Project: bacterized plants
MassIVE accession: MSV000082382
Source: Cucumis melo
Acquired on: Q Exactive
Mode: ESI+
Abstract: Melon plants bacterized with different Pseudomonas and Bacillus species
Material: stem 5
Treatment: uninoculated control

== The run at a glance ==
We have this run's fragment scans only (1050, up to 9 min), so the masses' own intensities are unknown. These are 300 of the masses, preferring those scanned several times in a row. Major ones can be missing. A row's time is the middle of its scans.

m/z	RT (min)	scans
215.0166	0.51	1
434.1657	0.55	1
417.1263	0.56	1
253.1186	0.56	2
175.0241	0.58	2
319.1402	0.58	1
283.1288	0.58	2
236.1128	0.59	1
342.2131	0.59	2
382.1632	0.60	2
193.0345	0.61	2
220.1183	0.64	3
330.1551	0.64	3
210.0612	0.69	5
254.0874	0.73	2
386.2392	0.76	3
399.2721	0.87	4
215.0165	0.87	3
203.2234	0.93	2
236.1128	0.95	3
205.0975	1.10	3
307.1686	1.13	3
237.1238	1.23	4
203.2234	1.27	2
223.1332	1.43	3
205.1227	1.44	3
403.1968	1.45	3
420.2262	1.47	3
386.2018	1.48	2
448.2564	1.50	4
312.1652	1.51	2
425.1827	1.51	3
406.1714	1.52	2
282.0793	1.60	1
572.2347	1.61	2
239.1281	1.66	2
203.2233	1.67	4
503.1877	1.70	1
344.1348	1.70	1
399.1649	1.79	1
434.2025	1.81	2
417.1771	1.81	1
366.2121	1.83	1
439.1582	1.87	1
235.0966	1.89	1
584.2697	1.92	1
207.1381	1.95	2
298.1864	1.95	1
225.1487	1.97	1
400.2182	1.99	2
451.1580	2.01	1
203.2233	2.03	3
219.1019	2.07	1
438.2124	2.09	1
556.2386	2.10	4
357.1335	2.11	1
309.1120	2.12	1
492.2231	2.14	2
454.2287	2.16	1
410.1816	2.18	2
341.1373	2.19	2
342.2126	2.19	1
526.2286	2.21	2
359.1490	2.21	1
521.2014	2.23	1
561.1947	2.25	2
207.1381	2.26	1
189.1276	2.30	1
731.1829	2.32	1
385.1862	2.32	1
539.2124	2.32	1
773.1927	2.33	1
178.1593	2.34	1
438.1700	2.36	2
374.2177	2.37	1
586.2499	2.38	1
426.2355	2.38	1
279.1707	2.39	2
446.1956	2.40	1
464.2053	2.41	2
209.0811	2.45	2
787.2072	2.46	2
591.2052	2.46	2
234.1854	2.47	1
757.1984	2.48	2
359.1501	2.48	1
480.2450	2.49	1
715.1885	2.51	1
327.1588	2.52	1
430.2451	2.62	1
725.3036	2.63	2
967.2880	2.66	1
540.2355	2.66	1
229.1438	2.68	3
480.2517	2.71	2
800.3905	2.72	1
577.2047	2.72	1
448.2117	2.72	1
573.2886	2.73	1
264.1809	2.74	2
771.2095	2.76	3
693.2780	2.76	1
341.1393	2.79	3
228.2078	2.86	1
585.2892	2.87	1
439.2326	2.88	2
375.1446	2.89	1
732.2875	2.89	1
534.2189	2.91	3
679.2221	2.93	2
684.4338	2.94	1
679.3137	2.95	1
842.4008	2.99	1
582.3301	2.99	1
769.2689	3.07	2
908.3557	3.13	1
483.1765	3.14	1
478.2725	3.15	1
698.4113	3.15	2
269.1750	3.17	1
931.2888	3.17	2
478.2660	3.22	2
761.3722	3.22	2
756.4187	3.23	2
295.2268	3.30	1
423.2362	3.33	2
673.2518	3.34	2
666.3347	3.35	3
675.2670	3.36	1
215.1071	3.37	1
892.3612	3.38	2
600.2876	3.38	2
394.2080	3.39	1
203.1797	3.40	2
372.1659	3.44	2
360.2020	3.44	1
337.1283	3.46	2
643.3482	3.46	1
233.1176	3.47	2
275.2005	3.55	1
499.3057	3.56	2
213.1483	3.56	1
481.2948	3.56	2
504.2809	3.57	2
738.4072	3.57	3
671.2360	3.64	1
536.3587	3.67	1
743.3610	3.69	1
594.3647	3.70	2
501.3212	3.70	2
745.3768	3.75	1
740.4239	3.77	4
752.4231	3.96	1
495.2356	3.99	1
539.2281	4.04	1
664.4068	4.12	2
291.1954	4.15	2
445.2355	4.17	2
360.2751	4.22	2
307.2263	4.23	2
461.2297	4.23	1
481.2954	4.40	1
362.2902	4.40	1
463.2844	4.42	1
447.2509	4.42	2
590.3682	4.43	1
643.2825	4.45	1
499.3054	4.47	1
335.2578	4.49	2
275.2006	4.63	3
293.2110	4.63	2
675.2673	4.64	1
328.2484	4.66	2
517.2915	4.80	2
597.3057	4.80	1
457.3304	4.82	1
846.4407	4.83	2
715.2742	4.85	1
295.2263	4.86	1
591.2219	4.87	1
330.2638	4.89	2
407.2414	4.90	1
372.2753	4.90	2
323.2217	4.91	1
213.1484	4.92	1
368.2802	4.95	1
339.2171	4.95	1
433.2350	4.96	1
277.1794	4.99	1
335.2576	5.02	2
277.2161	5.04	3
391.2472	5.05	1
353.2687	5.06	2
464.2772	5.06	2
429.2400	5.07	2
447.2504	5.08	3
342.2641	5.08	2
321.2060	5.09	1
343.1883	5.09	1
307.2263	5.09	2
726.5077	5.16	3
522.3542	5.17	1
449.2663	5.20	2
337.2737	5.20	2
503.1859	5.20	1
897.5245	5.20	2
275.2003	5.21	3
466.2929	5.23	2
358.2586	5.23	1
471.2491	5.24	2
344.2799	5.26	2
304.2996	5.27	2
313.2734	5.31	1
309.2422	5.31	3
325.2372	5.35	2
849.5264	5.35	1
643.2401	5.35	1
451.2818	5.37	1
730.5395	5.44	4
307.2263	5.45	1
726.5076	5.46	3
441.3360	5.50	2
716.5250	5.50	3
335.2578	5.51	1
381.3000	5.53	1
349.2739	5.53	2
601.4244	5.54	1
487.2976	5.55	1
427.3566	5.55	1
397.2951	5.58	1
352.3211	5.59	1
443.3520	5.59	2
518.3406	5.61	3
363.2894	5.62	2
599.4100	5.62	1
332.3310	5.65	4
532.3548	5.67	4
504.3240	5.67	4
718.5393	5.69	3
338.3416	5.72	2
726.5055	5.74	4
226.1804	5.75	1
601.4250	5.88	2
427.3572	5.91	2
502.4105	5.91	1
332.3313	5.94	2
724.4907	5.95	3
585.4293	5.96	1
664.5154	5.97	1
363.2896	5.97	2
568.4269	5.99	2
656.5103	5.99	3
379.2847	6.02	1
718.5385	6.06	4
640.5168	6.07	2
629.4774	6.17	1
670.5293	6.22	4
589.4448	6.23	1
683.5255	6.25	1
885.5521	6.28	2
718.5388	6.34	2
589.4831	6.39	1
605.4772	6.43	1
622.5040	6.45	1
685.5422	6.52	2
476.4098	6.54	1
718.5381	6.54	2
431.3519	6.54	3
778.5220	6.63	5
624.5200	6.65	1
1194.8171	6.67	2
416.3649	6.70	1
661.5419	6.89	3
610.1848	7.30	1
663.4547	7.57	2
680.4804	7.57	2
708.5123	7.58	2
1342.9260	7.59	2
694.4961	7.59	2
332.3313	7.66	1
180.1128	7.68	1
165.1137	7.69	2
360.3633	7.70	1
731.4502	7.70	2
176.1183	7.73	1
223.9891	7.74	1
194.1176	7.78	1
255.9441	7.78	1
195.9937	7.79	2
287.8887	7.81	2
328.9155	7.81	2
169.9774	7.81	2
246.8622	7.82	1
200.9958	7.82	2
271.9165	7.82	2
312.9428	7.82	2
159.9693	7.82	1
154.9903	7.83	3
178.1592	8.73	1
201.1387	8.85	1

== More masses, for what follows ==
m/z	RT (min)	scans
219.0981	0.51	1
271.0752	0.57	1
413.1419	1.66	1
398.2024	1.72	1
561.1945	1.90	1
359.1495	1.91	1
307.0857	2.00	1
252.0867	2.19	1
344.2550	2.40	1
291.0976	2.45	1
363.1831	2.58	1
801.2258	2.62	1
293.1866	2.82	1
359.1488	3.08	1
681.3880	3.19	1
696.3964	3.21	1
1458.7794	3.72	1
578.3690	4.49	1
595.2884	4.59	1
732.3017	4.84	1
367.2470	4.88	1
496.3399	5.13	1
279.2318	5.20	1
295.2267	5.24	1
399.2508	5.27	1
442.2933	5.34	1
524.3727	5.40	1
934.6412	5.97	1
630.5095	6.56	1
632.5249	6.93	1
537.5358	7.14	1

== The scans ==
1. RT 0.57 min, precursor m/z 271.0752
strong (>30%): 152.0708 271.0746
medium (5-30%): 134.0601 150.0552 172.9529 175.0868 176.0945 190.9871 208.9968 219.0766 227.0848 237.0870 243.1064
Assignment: Tentatively Cc1ncc(CO)c(C2NC(C(=O)O)CS2)c1O (C11H14N2O4S, [M+H]+).
Structure candidates for C11H14N2O4S [M+H]+, most likely first: Cc1ncc(CO)c(C2NC(C(=O)O)CS2)c1O: 0.54 | Cc1ncc(CO)c(C=NC(CS)C(=O)O)c1O (in silico): 0.07 | something else: 0.39
Peak assignments: 271.0746 C11H15N2O4S+ precursor | 237.0870 C11H13N2O4+ (loss of H2S) | 227.0848 C10H15N2O2S+ (loss of CO2) | 219.0766 C11H11N2O3+ | 176.0945 C10H12N2O+• | 175.0868 C10H11N2O+ (loss of CH4O3S) | 152.0708 C8H10NO2+ | 150.0552 C8H8NO2+ | 134.0601 C8H8NO+

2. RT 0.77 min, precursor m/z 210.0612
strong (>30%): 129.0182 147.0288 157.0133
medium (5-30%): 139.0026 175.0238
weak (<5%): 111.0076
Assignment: Citric acid, C6H8O7, [M+NH4]+, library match (level 2). SMILES O=C(O)CC(O)(CC(=O)O)C(=O)O.
Peak assignments: 175.0238 C6H7O6+ (loss of H2O + NH3) | 157.0133 C6H5O5+ (loss of 2 H2O + NH3) | 147.0288 C5H7O5+ (loss of CH5NO2) | 129.0182 C5H5O4+ | 111.0076 C5H3O3+

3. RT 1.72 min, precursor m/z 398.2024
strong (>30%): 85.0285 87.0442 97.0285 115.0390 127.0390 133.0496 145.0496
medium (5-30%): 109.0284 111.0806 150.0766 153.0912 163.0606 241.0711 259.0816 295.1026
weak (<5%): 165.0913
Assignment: Tentatively C=C(C)CCOC1OC(COC2OCC(O)C(O)C2O)C(O)C(O)C1O or a related isomer (C16H28O10, [M+NH4]+). Class: Fatty Acyls.
Structure candidates for C16H28O10 [M+NH4]+, most likely first: C=C(C)CCOC1OC(COC2OCC(O)C(O)C2O)C(O)C(O)C1O: 0.08 | C=C(C)CCOC1OC(COC2OC(CO)C(O)C2O)C(O)C(O)C1O: 0.05 | CCC=CCOC1OC(COC2OCC(O)C(O)C2O)C(O)C(O)C1O: 0.05 | something else: 0.82
Peak assignments: 295.1026 C11H19O9+ | 165.0913 C10H13O2+ | 163.0606 C6H11O5+ | 153.0912 C9H13O2+ | 150.0766 C5H12NO4+ | 145.0496 C6H9O4+ | 133.0496 C5H9O4+ | 127.0390 C6H7O3+ | 115.0390 C5H7O3+ | 111.0806 C7H11O+ | 109.0284 C6H5O2+ | 97.0285 C5H5O2+ | 87.0442 C4H7O2+ | 85.0285 C4H5O2+

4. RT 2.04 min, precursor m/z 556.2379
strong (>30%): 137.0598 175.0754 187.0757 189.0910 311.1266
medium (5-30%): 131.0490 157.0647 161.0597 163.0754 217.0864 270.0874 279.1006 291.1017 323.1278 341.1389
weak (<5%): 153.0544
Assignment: [M+NH4]+ of C26H34O12; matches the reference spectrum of COc1cc(C(O)C2COC(c3ccc(OC4OC(CO)C(O)C(O)C4O)c(OC)c3)C2CO)ccc1O. Regioisomers cannot be ruled out by MS2.
Peak assignments: 291.1017 C19H15O3+ | 279.1006 C18H15O3+ | 217.0864 C13H13O3+ | 189.0910 C12H13O2+ | 187.0757 C12H11O2+ | 175.0754 C11H11O2+ | 163.0754 C10H11O2+ | 157.0647 C11H9O+ | 153.0544 C8H9O3+ | 137.0598 C8H9O2+

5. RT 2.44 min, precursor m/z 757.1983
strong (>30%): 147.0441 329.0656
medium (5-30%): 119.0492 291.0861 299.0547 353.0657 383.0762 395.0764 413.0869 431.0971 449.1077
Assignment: Level 3: C36H36O18 | [M+H]+ | Isoorientin-2''-O-(6'''-(E)-P-coumaroyl)-glucoside or isomer | O=C(C=Cc1ccc(O)cc1)OCC1OC(OC2C(c3c(O)cc4oc(-c5ccc(O)c(O)c5)cc(=O)c4c3O)OC(CO)C(O)C2O)C(O)C(O)C1O.
Peak assignments: 449.1077 C21H21O11+ | 413.0869 C21H17O9+ | 383.0762 C20H15O8+ | 353.0657 C19H13O7+ | 329.0656 C17H13O7+ | 299.0547 C16H11O6+ | 291.0861 C15H15O6+ | 147.0441 C9H7O2+

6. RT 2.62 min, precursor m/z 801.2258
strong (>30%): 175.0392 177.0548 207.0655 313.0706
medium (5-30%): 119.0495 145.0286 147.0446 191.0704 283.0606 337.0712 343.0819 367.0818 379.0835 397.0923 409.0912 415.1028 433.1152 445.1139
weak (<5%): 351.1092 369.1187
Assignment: Tentatively 6'''-O-Sinapoylsaponarin, COc1cc(C=CC(=O)OCC2OC(Oc3cc4oc(-c5ccc(O)cc5)cc(=O)c4c(O)c3C3OC(CO)C(O)C(O)C3O)C(O)C(O)C2O)cc(OC)c1O or a related isomer (C38H40O19, [M+H]+).
Structure candidates for C38H40O19 [M+H]+, most likely first: 6'''-O-Sinapoylsaponarin, COc1cc(C=CC(=O)OCC2OC(Oc3cc4oc(-c5ccc(O)cc5)cc(=O)c4c(O)c3C3OC(CO)C(O)C(O)C3O)C(O)C(O)C2O)cc(OC)c1O: 0.15 | 2''-O-(6-sinapoylglucosyl)isovitexin, COc1cc(C=CC(=O)OCC2OC(OC3C(c4c(O)cc5oc(-c6ccc(O)cc6)cc(=O)c5c4O)OC(CO)C(O)C3O)C(O)C(O)C2O)cc(OC)c1O: 0.09 | something else: 0.76
Peak assignments: 445.1139 C22H21O10+ | 433.1152 C21H21O10+ | 415.1028 C21H19O9+ | 409.0912 C22H17O8+ | 397.0923 C21H17O8+ | 379.0835 C21H15O7+ | 369.1187 C17H21O9+ | 367.0818 C20H15O7+ | 351.1092 C17H19O8+ | 343.0819 C18H15O7+ | 337.0712 C19H13O6+ | 313.0706 C17H13O6+ | 283.0606 C16H11O5+ | 207.0655 C11H11O4+ | 191.0704 C11H11O3+ | 177.0548 C10H9O3+ | 175.0392 C10H7O3+ | 147.0446 C9H7O2+ | 145.0286 C9H5O2+ | 119.0495 C8H7O+

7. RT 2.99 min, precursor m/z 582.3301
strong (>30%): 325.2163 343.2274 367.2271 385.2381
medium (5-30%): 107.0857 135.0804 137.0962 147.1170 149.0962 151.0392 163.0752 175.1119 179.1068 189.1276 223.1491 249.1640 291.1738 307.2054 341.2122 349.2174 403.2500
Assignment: Tentatively CC(=O)C1C(O)CC2(C)C3CC=C4C(CC(OC5OC(CO)C(O)C(O)C5O)C(=O)C4(C)C)C3(C)C(=O)CC12C or a related isomer (C30H44O10, [M+NH4]+). Class: Steroids and steroid derivatives.
Structure candidates for C30H44O10 [M+NH4]+, most likely first: CC(=O)C1C(O)CC2(C)C3CC=C4C(CC(OC5OC(CO)C(O)C(O)C5O)C(=O)C4(C)C)C3(C)C(=O)CC12C: 0.39 | something else: 0.61
Peak assignments: 385.2381 C24H33O4+ | 343.2274 C22H31O3+ | 341.2122 C22H29O3+ | 325.2163 C22H29O2+ | 307.2054 C22H27O+ | 291.1738 C21H23O+ | 249.1640 C19H21+ | 223.1491 C17H19+ | 189.1276 C13H17O+ | 179.1068 C11H15O2+ | 175.1119 C12H15O+ | 163.0752 C10H11O2+ | 151.0392 C8H7O3+ | 149.0962 C10H13O+ | 147.1170 C11H15+ | 137.0962 C9H13O+ | 135.0804 C9H11O+ | 107.0857 C8H11+

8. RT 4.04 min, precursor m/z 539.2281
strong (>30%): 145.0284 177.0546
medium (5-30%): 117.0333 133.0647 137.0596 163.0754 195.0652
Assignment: Likely Hanultarin, COc1cc(C=CC(=O)OCC(Cc2ccc(O)c(OC)c2)C(CO)Cc2ccc(O)c(OC)c2)ccc1O (C30H34O9, [M+H]+). Class: Dibenzylbutane lignans.
Structure candidates for C30H34O9 [M+H]+, most likely first: Hanultarin, COc1cc(C=CC(=O)OCC(Cc2ccc(O)c(OC)c2)C(CO)Cc2ccc(O)c(OC)c2)ccc1O: 0.75 | something else: 0.25
Peak assignments: 195.0652 C10H11O4+ | 177.0546 C10H9O3+ feruloyl acylium | 163.0754 C10H11O2+ | 145.0284 C9H5O2+ | 137.0596 C8H9O2+ | 133.0647 C9H9O+ | 117.0333 C8H5O+

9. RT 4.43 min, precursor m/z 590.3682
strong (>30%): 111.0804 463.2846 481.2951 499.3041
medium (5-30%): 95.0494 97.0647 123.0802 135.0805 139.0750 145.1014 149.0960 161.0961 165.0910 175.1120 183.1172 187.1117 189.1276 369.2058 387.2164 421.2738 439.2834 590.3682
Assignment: Tentatively CCC(=O)OC(C)(C)C=CC(=O)C(C)(O)C1C(O)CC2(C)C3CC=C4C(CC(O)C(=O)C4(C)C)C3(C)C(=O)CC12C (C33H48O8, [M+NH4]+). Class: Steroids and steroid derivatives.
Structure candidates for C33H48O8 [M+NH4]+, most likely first: CCC(=O)OC(C)(C)C=CC(=O)C(C)(O)C1C(O)CC2(C)C3CC=C4C(CC(O)C(=O)C4(C)C)C3(C)C(=O)CC12C: 0.62 | something else: 0.38
Peak assignments: 590.3682 C33H52NO8+ precursor | 499.3041 C30H43O6+ (loss of C3H9NO2) | 481.2951 C30H41O5+ | 463.2846 C30H39O4+ | 439.2834 C28H39O4+ | 387.2164 C23H31O5+ | 369.2058 C23H29O4+ | 189.1276 C13H17O+ | 187.1117 C13H15O+ | 183.1172 C14H15+ | 175.1120 C12H15O+ | 165.0910 C10H13O2+ | 161.0961 C11H13O+ | 149.0960 C10H13O+ | 145.1014 C11H13+ | 139.0750 C8H11O2+ | 135.0805 C9H11O+ | 123.0802 C8H11O+ | 111.0804 C7H11O+ | 97.0647 C6H9O+ | 95.0494 C6H7O+

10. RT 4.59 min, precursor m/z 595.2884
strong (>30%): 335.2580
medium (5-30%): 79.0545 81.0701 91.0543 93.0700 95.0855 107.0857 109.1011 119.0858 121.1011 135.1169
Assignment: Likely the lipid LPI 18:3 (C27H47O12P, [M+H]+).
Peak assignments: 335.2580 C21H35O3+ | 135.1169 C10H15+ | 121.1011 C9H13+ | 119.0858 C9H11+ | 109.1011 C8H13+ | 107.0857 C8H11+ | 95.0855 C7H11+ | 93.0700 C7H9+ | 91.0543 C7H7+ | 81.0701 C6H9+ | 79.0545 C6H7+

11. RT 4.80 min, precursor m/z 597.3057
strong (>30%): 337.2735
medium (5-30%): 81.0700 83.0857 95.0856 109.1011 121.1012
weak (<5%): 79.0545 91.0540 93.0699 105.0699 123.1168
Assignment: A weak lead: LPI 18:2, C27H49O12P, [M+H]+.
Peak assignments: 337.2735 C21H37O3+ | 123.1168 C9H15+ | 121.1012 C9H13+ | 109.1011 C8H13+ | 105.0699 C8H9+ | 95.0856 C7H11+ | 93.0699 C7H9+ | 91.0540 C7H7+ | 83.0857 C6H11+ | 81.0700 C6H9+ | 79.0545 C6H7+

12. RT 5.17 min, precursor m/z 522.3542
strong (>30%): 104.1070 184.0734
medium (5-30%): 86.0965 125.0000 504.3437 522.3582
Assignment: lysophosphatidylcholine; LPC 18:1; C26H52NO7P; [M+H]+.
Peak assignments: 522.3582 C26H53NO7P+ precursor | 504.3437 C26H51NO6P+ (loss of H2O) | 184.0734 C5H15NO4P+ | 125.0000 C2H6O4P+ | 104.1070 C5H14NO+ | 86.0965 C5H12N+

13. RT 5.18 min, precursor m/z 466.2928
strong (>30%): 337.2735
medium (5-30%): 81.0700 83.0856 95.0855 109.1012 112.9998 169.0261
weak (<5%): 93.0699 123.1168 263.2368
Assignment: Tentatively CCCCCC=CCC=CCCCCCCCC(=O)OCC(O)COP(=O)(O)OC or a related isomer (C22H41O7P, [M+NH4]+). Class: Glycerophospholipids.
Peak assignments: 337.2735 C21H37O3+ | 263.2368 C18H31O+ | 169.0261 C4H10O5P+ | 123.1168 C9H15+ | 112.9998 CH6O4P+ | 109.1012 C8H13+ | 95.0855 C7H11+ | 93.0699 C7H9+ | 83.0856 C6H11+ | 81.0700 C6H9+

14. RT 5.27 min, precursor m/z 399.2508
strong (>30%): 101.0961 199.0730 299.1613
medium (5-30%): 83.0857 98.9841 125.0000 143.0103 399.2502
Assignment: [M+H]+ of Tri(butoxyethyl)phosphate (C18H39O7P); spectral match. CCCCOCCOP(=O)(OCCOCCCC)OCCOCCCC. (Organic acids and derivatives > Organic phosphoric acids and derivatives).
Peak assignments: 399.2502 C18H40O7P+ precursor | 299.1613 C12H28O6P+ | 199.0730 C6H16O5P+ | 143.0103 C2H8O5P+ | 125.0000 C2H6O4P+ | 101.0961 C6H13O+ | 98.9841 H4O4P+ | 83.0857 C6H11+

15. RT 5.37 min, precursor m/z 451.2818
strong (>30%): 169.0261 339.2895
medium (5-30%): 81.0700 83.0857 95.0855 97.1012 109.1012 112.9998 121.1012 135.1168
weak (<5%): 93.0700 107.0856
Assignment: Tentatively CCCCCCCCC=CCCCCCCCC(=O)OCC(O)COP(=O)(O)OC or a related isomer (C22H43O7P, [M+H]+). Class: Glycerophospholipids.
Peak assignments: 339.2895 C21H39O3+ | 169.0261 C4H10O5P+ | 135.1168 C10H15+ | 121.1012 C9H13+ | 112.9998 CH6O4P+ | 109.1012 C8H13+ | 107.0856 C8H11+ | 97.1012 C7H13+ | 95.0855 C7H11+ | 93.0700 C7H9+ | 83.0857 C6H11+ | 81.0700 C6H9+

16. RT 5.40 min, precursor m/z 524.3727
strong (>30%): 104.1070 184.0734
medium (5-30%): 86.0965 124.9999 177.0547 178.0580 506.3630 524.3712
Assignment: Fragments are those of a lysophosphatidylcholine. Mass fits LPC 18:0, C26H54NO7P, as [M+H]+.
Peak assignments: 524.3712 C26H55NO7P+ precursor | 506.3630 C26H53NO6P+ (loss of H2O) | 184.0734 C5H15NO4P+ | 177.0547 C10H9O3+ | 124.9999 C2H6O4P+ | 104.1070 C5H14NO+ | 86.0965 C5H12N+

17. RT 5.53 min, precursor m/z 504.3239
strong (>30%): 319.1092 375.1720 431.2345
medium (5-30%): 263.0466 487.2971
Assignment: Tentatively CC(C)(C)c1cc2c(c(C(C)(C)C)c1)OP(=O)(O)Oc1c(cc(C(C)(C)C)cc1C(C)(C)C)C2 (C29H43O4P, [M+NH4]+).
Structure candidates for C29H43O4P [M+NH4]+, most likely first: CC(C)(C)c1cc2c(c(C(C)(C)C)c1)OP(=O)(O)Oc1c(cc(C(C)(C)C)cc1C(C)(C)C)C2: 0.63 | something else: 0.37
Peak assignments: 487.2971 C29H44O4P+ (loss of NH3) | 431.2345 C25H36O4P+ (loss of C4H11N) | 375.1720 C21H28O4P+ | 319.1092 C17H20O4P+ | 263.0466 C13H12O4P+

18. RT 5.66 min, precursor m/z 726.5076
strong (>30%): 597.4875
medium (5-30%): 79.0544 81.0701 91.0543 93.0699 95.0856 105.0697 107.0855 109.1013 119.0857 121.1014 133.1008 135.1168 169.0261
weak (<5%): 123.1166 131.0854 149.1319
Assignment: Tentatively CCC=CCC=CCC=CCCCCCCCC(=O)OC(COC(=O)CCCCCCCC=CCC=CCCCCC)COP(=O)(O)OC or a related isomer (C40H69O8P, [M+NH4]+). Class: Glycerophospholipids.
Peak assignments: 169.0261 C4H10O5P+ | 149.1319 C11H17+ | 135.1168 C10H15+ | 133.1008 C10H13+ | 131.0854 C10H11+ | 123.1166 C9H15+ | 121.1014 C9H13+ | 119.0857 C9H11+ | 109.1013 C8H13+ | 107.0855 C8H11+ | 105.0697 C8H9+ | 95.0856 C7H11+ | 93.0699 C7H9+ | 91.0543 C7H7+ | 81.0701 C6H9+ | 79.0544 C6H7+

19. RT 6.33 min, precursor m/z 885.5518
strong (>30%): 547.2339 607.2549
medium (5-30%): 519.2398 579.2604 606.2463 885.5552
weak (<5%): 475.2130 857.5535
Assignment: Tentatively Pheophytin-b, C=Cc1c(C)c2cc3nc(c4c5[nH]c(cc6nc(cc1[nH]2)C(C=O)=C6CC)c(C)c5C(=O)C4C(=O)OC)C(CCC(=O)OCC=C(C)CCCC(C)CCCC(C)CCCC(C)C)C3C or a related isomer (C55H72N4O6, [M+H]+).
Peak assignments: 885.5552 C55H73N4O6+ precursor | 857.5535 C54H73N4O5+ (loss of CO) | 607.2549 C35H35N4O6+ | 606.2463 C35H34N4O6+• | 579.2604 C34H35N4O5+ | 547.2339 C33H31N4O4+ | 519.2398 C32H31N4O3+

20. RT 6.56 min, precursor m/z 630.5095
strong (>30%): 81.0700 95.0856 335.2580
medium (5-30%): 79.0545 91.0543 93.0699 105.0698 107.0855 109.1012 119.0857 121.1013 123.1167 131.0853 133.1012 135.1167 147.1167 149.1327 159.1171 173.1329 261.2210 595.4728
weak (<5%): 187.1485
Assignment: Fragments are those of a diacylglycerol. Mass fits DG 18:3_18:3, C39H64O5, as [M+NH4]+.
Peak assignments: 595.4728 C39H63O4+ (loss of H2O + NH3) | 335.2580 C21H35O3+ | 261.2210 C18H29O+ | 187.1485 C14H19+ | 173.1329 C13H17+ | 159.1171 C12H15+ | 149.1327 C11H17+ | 147.1167 C11H15+ | 135.1167 C10H15+ | 133.1012 C10H13+ | 131.0853 C10H11+ | 123.1167 C9H15+ | 121.1013 C9H13+ | 119.0857 C9H11+ | 109.1012 C8H13+ | 107.0855 C8H11+ | 105.0698 C8H9+ | 95.0856 C7H11+ | 93.0699 C7H9+ | 91.0543 C7H7+ | 81.0700 C6H9+ | 79.0545 C6H7+

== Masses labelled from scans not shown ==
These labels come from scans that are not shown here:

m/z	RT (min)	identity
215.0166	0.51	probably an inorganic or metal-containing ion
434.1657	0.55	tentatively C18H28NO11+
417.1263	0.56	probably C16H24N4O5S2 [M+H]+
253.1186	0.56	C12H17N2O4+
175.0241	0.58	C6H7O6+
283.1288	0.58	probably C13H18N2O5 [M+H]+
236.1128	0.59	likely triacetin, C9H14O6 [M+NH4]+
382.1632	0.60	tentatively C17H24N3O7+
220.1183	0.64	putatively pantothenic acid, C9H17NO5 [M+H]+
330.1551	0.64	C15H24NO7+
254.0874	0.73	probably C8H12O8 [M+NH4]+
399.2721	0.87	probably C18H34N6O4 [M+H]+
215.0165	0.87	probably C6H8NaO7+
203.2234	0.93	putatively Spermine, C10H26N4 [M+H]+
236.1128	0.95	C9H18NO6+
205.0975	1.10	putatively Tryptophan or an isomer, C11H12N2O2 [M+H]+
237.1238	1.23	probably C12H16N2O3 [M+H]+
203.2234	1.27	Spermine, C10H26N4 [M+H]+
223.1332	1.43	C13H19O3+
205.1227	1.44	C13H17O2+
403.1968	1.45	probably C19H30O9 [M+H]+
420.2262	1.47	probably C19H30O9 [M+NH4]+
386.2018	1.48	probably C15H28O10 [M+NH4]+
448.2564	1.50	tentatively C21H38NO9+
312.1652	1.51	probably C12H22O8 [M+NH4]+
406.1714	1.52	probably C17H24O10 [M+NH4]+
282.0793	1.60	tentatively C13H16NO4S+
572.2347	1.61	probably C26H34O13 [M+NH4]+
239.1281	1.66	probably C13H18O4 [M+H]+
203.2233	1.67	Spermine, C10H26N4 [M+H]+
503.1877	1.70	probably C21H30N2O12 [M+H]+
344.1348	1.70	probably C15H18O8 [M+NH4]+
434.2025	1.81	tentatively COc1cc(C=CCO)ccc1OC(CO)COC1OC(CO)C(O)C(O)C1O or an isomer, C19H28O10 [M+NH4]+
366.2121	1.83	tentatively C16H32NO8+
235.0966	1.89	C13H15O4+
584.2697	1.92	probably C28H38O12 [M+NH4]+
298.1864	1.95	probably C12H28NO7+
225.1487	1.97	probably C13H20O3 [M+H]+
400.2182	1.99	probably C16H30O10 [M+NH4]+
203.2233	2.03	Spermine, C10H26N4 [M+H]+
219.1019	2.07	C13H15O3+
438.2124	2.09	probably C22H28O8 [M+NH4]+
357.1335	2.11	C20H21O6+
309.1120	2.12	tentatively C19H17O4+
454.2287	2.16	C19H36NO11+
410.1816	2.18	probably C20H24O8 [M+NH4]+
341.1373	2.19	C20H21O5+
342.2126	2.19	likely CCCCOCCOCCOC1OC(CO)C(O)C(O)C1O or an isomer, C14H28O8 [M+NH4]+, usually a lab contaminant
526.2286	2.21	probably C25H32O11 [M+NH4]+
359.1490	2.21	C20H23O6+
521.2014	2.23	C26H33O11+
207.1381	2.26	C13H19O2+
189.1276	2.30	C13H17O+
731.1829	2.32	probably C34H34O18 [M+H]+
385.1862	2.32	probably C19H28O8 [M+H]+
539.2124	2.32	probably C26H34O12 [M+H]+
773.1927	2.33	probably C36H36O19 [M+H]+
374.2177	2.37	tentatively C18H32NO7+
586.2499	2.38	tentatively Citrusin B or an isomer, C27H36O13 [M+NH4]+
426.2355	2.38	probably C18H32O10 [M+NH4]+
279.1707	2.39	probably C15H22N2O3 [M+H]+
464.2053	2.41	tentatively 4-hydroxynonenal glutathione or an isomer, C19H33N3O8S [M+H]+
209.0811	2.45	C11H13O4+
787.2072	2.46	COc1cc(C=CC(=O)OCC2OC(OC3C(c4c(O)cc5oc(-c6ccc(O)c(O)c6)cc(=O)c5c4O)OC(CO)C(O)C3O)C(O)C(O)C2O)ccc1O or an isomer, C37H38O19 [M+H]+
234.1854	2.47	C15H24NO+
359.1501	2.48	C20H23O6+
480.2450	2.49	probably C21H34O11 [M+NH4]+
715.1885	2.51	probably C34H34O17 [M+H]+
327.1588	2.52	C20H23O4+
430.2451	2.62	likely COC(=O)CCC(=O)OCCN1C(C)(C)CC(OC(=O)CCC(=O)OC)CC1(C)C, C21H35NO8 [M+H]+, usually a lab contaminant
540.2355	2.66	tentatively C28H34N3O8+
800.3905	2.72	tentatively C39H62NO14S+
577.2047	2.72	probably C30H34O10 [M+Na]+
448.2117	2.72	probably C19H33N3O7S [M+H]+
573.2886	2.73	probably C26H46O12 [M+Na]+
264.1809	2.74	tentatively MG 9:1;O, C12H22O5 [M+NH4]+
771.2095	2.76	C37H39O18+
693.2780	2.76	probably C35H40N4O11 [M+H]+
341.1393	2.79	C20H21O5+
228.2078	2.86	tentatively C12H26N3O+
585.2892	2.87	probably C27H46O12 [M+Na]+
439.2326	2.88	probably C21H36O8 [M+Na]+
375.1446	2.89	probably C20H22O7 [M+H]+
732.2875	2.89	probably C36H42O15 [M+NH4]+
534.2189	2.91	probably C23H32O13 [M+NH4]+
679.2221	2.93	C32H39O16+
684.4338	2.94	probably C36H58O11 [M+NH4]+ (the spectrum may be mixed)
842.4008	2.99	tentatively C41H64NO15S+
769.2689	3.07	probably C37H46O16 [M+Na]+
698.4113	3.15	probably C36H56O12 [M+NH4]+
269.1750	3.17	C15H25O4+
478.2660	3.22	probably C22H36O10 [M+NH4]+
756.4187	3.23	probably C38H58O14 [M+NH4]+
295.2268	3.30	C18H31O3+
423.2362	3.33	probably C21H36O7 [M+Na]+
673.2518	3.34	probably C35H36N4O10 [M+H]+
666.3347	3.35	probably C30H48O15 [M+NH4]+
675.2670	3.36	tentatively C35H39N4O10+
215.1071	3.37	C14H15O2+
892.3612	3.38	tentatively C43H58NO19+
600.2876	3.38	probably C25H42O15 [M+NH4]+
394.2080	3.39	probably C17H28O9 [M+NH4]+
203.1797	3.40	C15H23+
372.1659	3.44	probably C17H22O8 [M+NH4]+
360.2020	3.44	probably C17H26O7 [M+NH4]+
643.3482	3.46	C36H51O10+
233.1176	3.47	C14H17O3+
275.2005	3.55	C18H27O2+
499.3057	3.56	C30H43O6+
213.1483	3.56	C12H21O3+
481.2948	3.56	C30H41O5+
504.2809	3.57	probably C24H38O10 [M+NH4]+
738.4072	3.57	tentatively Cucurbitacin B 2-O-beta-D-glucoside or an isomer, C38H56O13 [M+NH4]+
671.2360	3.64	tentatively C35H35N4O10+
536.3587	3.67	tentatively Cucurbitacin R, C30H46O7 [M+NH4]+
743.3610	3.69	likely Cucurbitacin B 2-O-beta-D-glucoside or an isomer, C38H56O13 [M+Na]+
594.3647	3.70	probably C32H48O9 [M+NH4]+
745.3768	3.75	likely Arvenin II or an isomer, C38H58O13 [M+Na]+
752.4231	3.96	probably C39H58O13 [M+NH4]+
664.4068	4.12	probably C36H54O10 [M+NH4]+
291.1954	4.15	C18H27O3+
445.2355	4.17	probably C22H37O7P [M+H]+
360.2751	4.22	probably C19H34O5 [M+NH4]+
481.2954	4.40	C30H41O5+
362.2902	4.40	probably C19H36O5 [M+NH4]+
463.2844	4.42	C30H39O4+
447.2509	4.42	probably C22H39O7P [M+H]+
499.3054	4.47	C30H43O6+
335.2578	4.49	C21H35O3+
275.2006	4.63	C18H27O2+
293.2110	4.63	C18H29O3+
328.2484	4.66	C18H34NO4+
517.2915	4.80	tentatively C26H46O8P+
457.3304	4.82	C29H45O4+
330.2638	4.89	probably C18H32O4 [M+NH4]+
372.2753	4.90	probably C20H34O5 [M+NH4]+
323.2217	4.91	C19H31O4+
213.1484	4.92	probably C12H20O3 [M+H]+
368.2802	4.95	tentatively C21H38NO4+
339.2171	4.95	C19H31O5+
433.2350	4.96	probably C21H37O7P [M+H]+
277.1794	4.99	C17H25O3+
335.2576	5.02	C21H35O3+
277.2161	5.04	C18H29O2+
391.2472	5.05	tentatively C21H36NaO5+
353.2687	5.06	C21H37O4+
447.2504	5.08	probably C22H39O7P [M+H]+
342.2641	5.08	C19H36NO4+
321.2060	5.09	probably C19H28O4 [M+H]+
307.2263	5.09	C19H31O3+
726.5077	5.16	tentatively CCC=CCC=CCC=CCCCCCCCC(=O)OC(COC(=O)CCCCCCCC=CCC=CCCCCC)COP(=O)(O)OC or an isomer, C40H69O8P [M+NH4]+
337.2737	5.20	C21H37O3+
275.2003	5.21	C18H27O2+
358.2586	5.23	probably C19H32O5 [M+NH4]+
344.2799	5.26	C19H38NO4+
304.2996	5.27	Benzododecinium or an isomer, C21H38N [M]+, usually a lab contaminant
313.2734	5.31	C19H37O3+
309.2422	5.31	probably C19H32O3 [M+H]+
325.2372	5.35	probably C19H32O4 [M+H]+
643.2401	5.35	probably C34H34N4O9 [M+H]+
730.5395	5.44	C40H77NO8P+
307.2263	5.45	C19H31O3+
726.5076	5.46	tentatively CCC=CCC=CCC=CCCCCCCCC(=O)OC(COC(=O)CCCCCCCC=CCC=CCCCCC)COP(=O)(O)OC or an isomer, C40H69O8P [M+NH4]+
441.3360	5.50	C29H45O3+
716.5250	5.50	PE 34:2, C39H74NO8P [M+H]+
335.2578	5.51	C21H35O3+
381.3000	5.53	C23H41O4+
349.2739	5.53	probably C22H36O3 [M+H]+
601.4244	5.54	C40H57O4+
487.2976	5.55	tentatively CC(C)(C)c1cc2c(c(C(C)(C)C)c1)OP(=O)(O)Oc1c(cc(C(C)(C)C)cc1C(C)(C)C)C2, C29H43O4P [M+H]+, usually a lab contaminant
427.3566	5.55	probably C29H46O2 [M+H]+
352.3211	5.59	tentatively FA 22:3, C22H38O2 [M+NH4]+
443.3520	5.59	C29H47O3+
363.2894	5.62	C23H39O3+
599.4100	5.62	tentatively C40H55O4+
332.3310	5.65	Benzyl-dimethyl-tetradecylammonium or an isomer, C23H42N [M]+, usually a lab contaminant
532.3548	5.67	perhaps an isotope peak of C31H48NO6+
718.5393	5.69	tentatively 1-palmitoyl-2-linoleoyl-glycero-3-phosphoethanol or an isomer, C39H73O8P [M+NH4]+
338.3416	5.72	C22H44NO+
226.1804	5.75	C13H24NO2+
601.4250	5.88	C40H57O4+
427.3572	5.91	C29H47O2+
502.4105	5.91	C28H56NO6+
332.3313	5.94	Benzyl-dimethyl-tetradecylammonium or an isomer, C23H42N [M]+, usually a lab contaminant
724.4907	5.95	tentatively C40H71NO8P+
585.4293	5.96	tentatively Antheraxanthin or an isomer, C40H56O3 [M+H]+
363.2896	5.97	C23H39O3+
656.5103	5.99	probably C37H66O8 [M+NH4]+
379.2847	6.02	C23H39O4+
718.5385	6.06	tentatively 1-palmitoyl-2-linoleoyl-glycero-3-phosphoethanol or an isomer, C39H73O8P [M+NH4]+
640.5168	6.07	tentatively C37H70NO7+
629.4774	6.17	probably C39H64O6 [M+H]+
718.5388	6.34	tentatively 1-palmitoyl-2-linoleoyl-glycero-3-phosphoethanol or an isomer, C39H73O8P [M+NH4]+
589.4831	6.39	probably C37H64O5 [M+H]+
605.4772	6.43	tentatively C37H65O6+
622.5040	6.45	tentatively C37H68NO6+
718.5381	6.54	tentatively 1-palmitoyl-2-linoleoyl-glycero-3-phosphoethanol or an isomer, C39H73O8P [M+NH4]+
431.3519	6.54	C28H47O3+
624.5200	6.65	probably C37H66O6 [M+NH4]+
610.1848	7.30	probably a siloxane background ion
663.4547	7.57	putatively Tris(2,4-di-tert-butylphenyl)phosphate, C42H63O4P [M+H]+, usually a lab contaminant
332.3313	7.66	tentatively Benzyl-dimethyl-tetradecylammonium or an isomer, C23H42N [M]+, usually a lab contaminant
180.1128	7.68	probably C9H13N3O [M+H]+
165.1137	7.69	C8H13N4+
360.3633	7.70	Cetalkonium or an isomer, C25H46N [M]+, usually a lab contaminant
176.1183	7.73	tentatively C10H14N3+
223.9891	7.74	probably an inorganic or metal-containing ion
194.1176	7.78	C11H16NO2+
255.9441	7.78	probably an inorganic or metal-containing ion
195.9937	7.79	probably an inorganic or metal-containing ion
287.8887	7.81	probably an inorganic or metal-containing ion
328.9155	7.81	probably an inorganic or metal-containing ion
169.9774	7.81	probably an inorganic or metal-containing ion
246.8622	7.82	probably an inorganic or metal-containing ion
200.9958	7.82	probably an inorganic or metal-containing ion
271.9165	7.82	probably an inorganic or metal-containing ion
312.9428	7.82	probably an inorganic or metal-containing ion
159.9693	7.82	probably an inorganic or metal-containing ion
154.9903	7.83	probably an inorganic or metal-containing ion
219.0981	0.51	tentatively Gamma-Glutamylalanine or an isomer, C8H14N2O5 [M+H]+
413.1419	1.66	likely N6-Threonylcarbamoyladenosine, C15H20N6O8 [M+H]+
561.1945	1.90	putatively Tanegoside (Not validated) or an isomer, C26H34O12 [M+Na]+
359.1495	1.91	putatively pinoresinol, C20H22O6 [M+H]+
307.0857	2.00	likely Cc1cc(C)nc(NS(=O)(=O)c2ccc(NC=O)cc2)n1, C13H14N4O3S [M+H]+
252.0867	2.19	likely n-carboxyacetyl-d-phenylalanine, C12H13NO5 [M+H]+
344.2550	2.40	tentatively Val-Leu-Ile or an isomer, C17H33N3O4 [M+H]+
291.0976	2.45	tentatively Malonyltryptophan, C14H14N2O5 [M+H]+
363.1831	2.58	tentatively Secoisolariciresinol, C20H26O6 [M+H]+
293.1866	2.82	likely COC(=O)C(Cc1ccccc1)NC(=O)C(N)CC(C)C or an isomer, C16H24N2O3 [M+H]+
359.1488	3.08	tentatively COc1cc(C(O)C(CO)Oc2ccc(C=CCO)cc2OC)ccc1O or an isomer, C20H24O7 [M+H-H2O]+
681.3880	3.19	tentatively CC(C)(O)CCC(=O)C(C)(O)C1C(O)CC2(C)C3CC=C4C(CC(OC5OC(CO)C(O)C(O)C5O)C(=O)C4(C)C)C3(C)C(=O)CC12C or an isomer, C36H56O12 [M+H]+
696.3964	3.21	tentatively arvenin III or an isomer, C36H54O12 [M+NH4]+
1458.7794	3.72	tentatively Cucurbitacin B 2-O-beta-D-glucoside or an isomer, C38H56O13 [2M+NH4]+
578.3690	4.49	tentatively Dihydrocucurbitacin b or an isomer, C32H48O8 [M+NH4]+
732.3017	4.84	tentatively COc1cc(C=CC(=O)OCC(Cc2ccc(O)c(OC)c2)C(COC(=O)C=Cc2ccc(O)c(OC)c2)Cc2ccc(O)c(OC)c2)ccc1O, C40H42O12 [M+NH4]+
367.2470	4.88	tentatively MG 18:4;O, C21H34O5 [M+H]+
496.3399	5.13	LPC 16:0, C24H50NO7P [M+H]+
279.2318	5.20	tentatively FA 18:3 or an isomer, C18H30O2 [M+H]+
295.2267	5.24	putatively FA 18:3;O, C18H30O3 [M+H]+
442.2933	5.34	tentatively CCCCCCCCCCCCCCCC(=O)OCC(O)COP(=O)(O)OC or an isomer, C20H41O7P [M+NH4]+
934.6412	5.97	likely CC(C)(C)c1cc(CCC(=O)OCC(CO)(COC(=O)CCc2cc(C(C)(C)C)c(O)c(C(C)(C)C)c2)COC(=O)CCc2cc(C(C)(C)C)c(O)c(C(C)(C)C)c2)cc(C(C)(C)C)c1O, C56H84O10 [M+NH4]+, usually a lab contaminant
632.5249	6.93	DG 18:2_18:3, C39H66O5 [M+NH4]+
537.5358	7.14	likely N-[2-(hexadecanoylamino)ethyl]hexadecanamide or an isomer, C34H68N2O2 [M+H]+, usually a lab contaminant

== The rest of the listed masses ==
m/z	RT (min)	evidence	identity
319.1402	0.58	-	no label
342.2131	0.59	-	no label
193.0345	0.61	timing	probably [M+H]+ of the molecule that gives 210.0612 (putatively Citric acid)
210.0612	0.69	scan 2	putatively Citric acid, C6H8O7 [M+NH4]+
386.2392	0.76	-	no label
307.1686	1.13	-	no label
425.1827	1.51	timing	probably [M+Na]+ of the molecule that gives 420.2262 (C19H30O9)
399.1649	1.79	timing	probably [M+H-H2O]+ of the molecule that gives 434.2025 (tentatively COc1cc(C=CCO)ccc1OC(CO)COC1OC(CO)C(O)C(O)C1O or an isomer)
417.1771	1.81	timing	probably [M+H]+ of the molecule that gives 434.2025 (tentatively COc1cc(C=CCO)ccc1OC(CO)COC1OC(CO)C(O)C(O)C1O or an isomer)
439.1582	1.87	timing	probably [M+Na]+ of the molecule that gives 434.2025 (tentatively COc1cc(C=CCO)ccc1OC(CO)COC1OC(CO)C(O)C(O)C1O or an isomer)
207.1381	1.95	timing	probably [M+H-H2O]+ of the molecule that gives 225.1487 (C13H20O3)
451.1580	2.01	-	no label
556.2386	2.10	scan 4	putatively COc1cc(C(O)C2COC(c3ccc(OC4OC(CO)C(O)C(O)C4O)c(OC)c3)C2CO)ccc1O or an isomer, C26H34O12 [M+NH4]+
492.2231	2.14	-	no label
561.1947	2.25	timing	probably [M+Na]+ of the molecule that gives 539.2124 (C26H34O12)
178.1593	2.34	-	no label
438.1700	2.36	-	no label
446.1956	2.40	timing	probably [M+H-H2O]+ of the molecule that gives 464.2053 (tentatively 4-hydroxynonenal glutathione or an isomer)
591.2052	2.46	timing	probably [M+Na]+ of the molecule that gives 586.2499 (tentatively Citrusin B or an isomer)
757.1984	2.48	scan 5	tentatively Isoorientin-2''-O-(6'''-(E)-P-coumaroyl)-glucoside or an isomer, C36H36O18 [M+H]+
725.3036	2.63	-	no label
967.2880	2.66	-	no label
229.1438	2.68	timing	probably [M+H-H2O]+ of the molecule that gives 264.1809 (tentatively MG 9:1;O)
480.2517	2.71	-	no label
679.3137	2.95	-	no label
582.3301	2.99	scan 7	tentatively CC(=O)C1C(O)CC2(C)C3CC=C4C(CC(OC5OC(CO)C(O)C(O)C5O)C(=O)C4(C)C)C3(C)C(=O)CC12C or an isomer, C30H44O10 [M+NH4]+
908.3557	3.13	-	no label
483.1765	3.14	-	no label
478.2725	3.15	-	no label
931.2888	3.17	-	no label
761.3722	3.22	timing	probably [M+Na]+ of the molecule that gives 756.4187 (C38H58O14)
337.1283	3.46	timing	probably [M+H-H2O]+ of the molecule that gives 372.1659 (C17H22O8)
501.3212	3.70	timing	probably [M+H-H2O]+ of the molecule that gives 536.3587 (tentatively Cucurbitacin R)
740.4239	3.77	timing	probably [M+NH4]+ of the molecule that gives 745.3768 (likely Arvenin II or an isomer)
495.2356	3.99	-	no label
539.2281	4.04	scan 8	likely Hanultarin, C30H34O9 [M+H]+
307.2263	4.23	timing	probably [M+H-2H2O]+ of the molecule that gives 360.2751 (C19H34O5)
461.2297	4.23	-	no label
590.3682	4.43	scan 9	tentatively CCC(=O)OC(C)(C)C=CC(=O)C(C)(O)C1C(O)CC2(C)C3CC=C4C(CC(O)C(=O)C4(C)C)C3(C)C(=O)CC12C, C33H48O8 [M+NH4]+
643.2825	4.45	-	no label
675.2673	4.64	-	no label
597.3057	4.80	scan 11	tentatively LPI 18:2, C27H49O12P [M+H]+
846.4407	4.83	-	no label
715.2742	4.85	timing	probably [M+H]+ of the molecule that gives 732.3017 (C40H42O12)
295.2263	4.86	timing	probably [M+H-H2O]+ of the molecule that gives 330.2638 (C18H32O4)
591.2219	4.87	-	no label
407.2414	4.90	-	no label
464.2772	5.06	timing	probably [M+NH4]+ of the molecule that gives 447.2504 (C22H39O7P)
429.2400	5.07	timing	probably [M+H-H2O]+ of the molecule that gives 447.2504 (C22H39O7P)
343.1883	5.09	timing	probably [M+Na]+ of the molecule that gives 321.2060 (C19H28O4)
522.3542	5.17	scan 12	LPC 18:1, C26H52NO7P [M+H]+
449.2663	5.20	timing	probably [M+H]+ of the molecule that gives 466.2929 (tentatively CCCCCC=CCC=CCCCCCCCC(=O)OCC(O)COP(=O)(O)OC or an isomer)
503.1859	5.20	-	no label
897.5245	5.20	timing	probably [2M+H]+ of the molecule that gives 466.2929 (tentatively CCCCCC=CCC=CCCCCCCCC(=O)OCC(O)COP(=O)(O)OC or an isomer)
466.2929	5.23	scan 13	tentatively CCCCCC=CCC=CCCCCCCCC(=O)OCC(O)COP(=O)(O)OC or an isomer, C22H41O7P [M+NH4]+
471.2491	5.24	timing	probably [M+Na]+ of the molecule that gives 466.2929 (tentatively CCCCCC=CCC=CCCCCCCCC(=O)OCC(O)COP(=O)(O)OC or an isomer)
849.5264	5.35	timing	probably [2M+H]+ of the molecule that gives 442.2933 (tentatively CCCCCCCCCCCCCCCC(=O)OCC(O)COP(=O)(O)OC or an isomer)
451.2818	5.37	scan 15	tentatively CCCCCCCCC=CCCCCCCCC(=O)OCC(O)COP(=O)(O)OC or an isomer, C22H43O7P [M+H]+
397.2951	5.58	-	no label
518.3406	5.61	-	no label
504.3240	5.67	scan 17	tentatively CC(C)(C)c1cc2c(c(C(C)(C)C)c1)OP(=O)(O)Oc1c(cc(C(C)(C)C)cc1C(C)(C)C)C2, C29H43O4P [M+NH4]+, usually a lab contaminant
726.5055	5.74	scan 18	tentatively CCC=CCC=CCC=CCCCCCCCC(=O)OC(COC(=O)CCCCCCCC=CCC=CCCCCC)COP(=O)(O)OC or an isomer, C40H69O8P [M+NH4]+
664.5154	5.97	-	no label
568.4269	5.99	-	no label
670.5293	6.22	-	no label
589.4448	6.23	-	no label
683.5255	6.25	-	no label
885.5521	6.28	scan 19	tentatively Pheophytin-b or an isomer, C55H72N4O6 [M+H]+
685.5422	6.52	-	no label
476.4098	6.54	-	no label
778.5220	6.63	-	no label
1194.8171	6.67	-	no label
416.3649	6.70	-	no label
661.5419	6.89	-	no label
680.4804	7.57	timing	probably [M+NH4]+ of the molecule that gives 663.4547 (putatively Tris(2,4-di-tert-butylphenyl)phosphate), usually a lab contaminant
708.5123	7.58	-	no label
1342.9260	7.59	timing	probably [2M+NH4]+ of the molecule that gives 663.4547 (putatively Tris(2,4-di-tert-butylphenyl)phosphate), usually a lab contaminant
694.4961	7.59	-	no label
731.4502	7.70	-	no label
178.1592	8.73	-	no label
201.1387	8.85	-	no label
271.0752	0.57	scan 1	tentatively Cc1ncc(CO)c(C2NC(C(=O)O)CS2)c1O, C11H14N2O4S [M+H]+
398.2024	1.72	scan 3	tentatively C=C(C)CCOC1OC(COC2OCC(O)C(O)C2O)C(O)C(O)C1O or an isomer, C16H28O10 [M+NH4]+
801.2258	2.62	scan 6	tentatively 6'''-O-Sinapoylsaponarin or an isomer, C38H40O19 [M+H]+
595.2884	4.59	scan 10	likely LPI 18:3, C27H47O12P [M+H]+
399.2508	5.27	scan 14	putatively Tri(butoxyethyl)phosphate, C18H39O7P [M+H]+, usually a lab contaminant
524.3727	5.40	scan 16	LPC 18:0, C26H54NO7P [M+H]+
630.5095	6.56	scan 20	DG 18:3_18:3, C39H64O5 [M+NH4]+

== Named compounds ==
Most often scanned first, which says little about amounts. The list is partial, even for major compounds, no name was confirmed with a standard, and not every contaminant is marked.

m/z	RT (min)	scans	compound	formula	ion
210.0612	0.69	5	putatively Citric acid	C6H8O7	[M+NH4]+
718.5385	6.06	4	tentatively 1-palmitoyl-2-linoleoyl-glycero-3-phosphoethanol or an isomer	C39H73O8P	[M+NH4]+
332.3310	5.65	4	Benzyl-dimethyl-tetradecylammonium or an isomer, usually a lab contaminant	C23H42N	[M]+
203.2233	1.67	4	Spermine	C10H26N4	[M+H]+
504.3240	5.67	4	tentatively CC(C)(C)c1cc2c(c(C(C)(C)C)c1)OP(=O)(O)Oc1c(cc(C(C)(C)C)cc1C(C)(C)C)C2, usually a lab contaminant	C29H43O4P	[M+NH4]+
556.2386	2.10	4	putatively COc1cc(C(O)C2COC(c3ccc(OC4OC(CO)C(O)C(O)C4O)c(OC)c3)C2CO)ccc1O or an isomer	C26H34O12	[M+NH4]+
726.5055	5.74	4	tentatively CCC=CCC=CCC=CCCCCCCCC(=O)OC(COC(=O)CCCCCCCC=CCC=CCCCCC)COP(=O)(O)OC or an isomer	C40H69O8P	[M+NH4]+
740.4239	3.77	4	likely Arvenin II or an isomer	C38H58O13	probably [M+NH4]+
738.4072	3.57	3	tentatively Cucurbitacin B 2-O-beta-D-glucoside or an isomer	C38H56O13	[M+NH4]+
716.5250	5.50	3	PE 34:2	C39H74NO8P	[M+H]+
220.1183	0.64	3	putatively pantothenic acid	C9H17NO5	[M+H]+
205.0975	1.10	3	putatively Tryptophan or an isomer	C11H12N2O2	[M+H]+
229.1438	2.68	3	tentatively MG 9:1;O	C12H22O5	probably [M+H-H2O]+
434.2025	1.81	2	tentatively COc1cc(C=CCO)ccc1OC(CO)COC1OC(CO)C(O)C(O)C1O or an isomer	C19H28O10	[M+NH4]+
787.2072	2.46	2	COc1cc(C=CC(=O)OCC2OC(OC3C(c4c(O)cc5oc(-c6ccc(O)c(O)c6)cc(=O)c5c4O)OC(CO)C(O)C3O)C(O)C(O)C2O)ccc1O or an isomer	C37H38O19	[M+H]+
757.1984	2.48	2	tentatively Isoorientin-2''-O-(6'''-(E)-P-coumaroyl)-glucoside or an isomer	C36H36O18	[M+H]+
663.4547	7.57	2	putatively Tris(2,4-di-tert-butylphenyl)phosphate, usually a lab contaminant	C42H63O4P	[M+H]+
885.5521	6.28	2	tentatively Pheophytin-b or an isomer	C55H72N4O6	[M+H]+
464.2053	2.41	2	tentatively 4-hydroxynonenal glutathione or an isomer	C19H33N3O8S	[M+H]+
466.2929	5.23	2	tentatively CCCCCC=CCC=CCCCCCCCC(=O)OCC(O)COP(=O)(O)OC or an isomer	C22H41O7P	[M+NH4]+
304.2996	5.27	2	Benzododecinium or an isomer, usually a lab contaminant	C21H38N	[M]+
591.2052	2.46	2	tentatively Citrusin B or an isomer	C27H36O13	probably [M+Na]+
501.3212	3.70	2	tentatively Cucurbitacin R	C30H46O7	probably [M+H-H2O]+
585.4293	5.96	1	tentatively Antheraxanthin or an isomer	C40H56O3	[M+H]+
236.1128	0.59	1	likely triacetin	C9H14O6	[M+NH4]+
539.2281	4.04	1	likely Hanultarin	C30H34O9	[M+H]+
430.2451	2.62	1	likely COC(=O)CCC(=O)OCCN1C(C)(C)CC(OC(=O)CCC(=O)OC)CC1(C)C, usually a lab contaminant	C21H35NO8	[M+H]+
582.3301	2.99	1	tentatively CC(=O)C1C(O)CC2(C)C3CC=C4C(CC(OC5OC(CO)C(O)C(O)C5O)C(=O)C4(C)C)C3(C)C(=O)CC12C or an isomer	C30H44O10	[M+NH4]+
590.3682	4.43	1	tentatively CCC(=O)OC(C)(C)C=CC(=O)C(C)(O)C1C(O)CC2(C)C3CC=C4C(CC(O)C(=O)C4(C)C)C3(C)C(=O)CC12C	C33H48O8	[M+NH4]+
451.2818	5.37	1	tentatively CCCCCCCCC=CCCCCCCCC(=O)OCC(O)COP(=O)(O)OC or an isomer	C22H43O7P	[M+H]+
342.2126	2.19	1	likely CCCCOCCOCCOC1OC(CO)C(O)C(O)C1O or an isomer, usually a lab contaminant	C14H28O8	[M+NH4]+
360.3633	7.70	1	Cetalkonium or an isomer, usually a lab contaminant	C25H46N	[M]+
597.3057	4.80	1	tentatively LPI 18:2	C27H49O12P	[M+H]+
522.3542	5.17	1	LPC 18:1	C26H52NO7P	[M+H]+
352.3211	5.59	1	tentatively FA 22:3	C22H38O2	[M+NH4]+
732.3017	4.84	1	tentatively COc1cc(C=CC(=O)OCC(Cc2ccc(O)c(OC)c2)C(COC(=O)C=Cc2ccc(O)c(OC)c2)Cc2ccc(O)c(OC)c2)ccc1O	C40H42O12	[M+NH4]+
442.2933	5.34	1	tentatively CCCCCCCCCCCCCCCC(=O)OCC(O)COP(=O)(O)OC or an isomer	C20H41O7P	[M+NH4]+
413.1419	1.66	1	likely N6-Threonylcarbamoyladenosine	C15H20N6O8	[M+H]+
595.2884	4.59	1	likely LPI 18:3	C27H47O12P	[M+H]+
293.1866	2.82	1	likely COC(=O)C(Cc1ccccc1)NC(=O)C(N)CC(C)C or an isomer	C16H24N2O3	[M+H]+
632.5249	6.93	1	DG 18:2_18:3	C39H66O5	[M+NH4]+
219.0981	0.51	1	tentatively Gamma-Glutamylalanine or an isomer	C8H14N2O5	[M+H]+
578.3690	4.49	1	tentatively Dihydrocucurbitacin b or an isomer	C32H48O8	[M+NH4]+
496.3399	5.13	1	LPC 16:0	C24H50NO7P	[M+H]+
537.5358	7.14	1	likely N-[2-(hexadecanoylamino)ethyl]hexadecanamide or an isomer, usually a lab contaminant	C34H68N2O2	[M+H]+
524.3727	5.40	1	LPC 18:0	C26H54NO7P	[M+H]+
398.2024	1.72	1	tentatively C=C(C)CCOC1OC(COC2OCC(O)C(O)C2O)C(O)C(O)C1O or an isomer	C16H28O10	[M+NH4]+
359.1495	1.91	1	putatively pinoresinol	C20H22O6	[M+H]+
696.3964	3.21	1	tentatively arvenin III or an isomer	C36H54O12	[M+NH4]+
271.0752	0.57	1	tentatively Cc1ncc(CO)c(C2NC(C(=O)O)CS2)c1O	C11H14N2O4S	[M+H]+
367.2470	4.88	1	tentatively MG 18:4;O	C21H34O5	[M+H]+
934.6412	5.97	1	likely CC(C)(C)c1cc(CCC(=O)OCC(CO)(COC(=O)CCc2cc(C(C)(C)C)c(O)c(C(C)(C)C)c2)COC(=O)CCc2cc(C(C)(C)C)c(O)c(C(C)(C)C)c2)cc(C(C)(C)C)c1O, usually a lab contaminant	C56H84O10	[M+NH4]+
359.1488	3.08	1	tentatively COc1cc(C(O)C(CO)Oc2ccc(C=CCO)cc2OC)ccc1O or an isomer	C20H24O7	[M+H-H2O]+
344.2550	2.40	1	tentatively Val-Leu-Ile or an isomer	C17H33N3O4	[M+H]+
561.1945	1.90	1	putatively Tanegoside (Not validated) or an isomer	C26H34O12	[M+Na]+
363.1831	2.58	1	tentatively Secoisolariciresinol	C20H26O6	[M+H]+
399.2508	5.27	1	putatively Tri(butoxyethyl)phosphate, usually a lab contaminant	C18H39O7P	[M+H]+
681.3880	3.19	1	tentatively CC(C)(O)CCC(=O)C(C)(O)C1C(O)CC2(C)C3CC=C4C(CC(OC5OC(CO)C(O)C(O)C5O)C(=O)C4(C)C)C3(C)C(=O)CC12C or an isomer	C36H56O12	[M+H]+
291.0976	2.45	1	tentatively Malonyltryptophan	C14H14N2O5	[M+H]+
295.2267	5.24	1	putatively FA 18:3;O	C18H30O3	[M+H]+
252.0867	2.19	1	likely n-carboxyacetyl-d-phenylalanine	C12H13NO5	[M+H]+
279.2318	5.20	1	tentatively FA 18:3 or an isomer	C18H30O2	[M+H]+
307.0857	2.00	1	likely Cc1cc(C)nc(NS(=O)(=O)c2ccc(NC=O)cc2)n1	C13H14N4O3S	[M+H]+
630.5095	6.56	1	DG 18:3_18:3	C39H64O5	[M+NH4]+
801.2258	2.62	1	tentatively 6'''-O-Sinapoylsaponarin or an isomer	C38H40O19	[M+H]+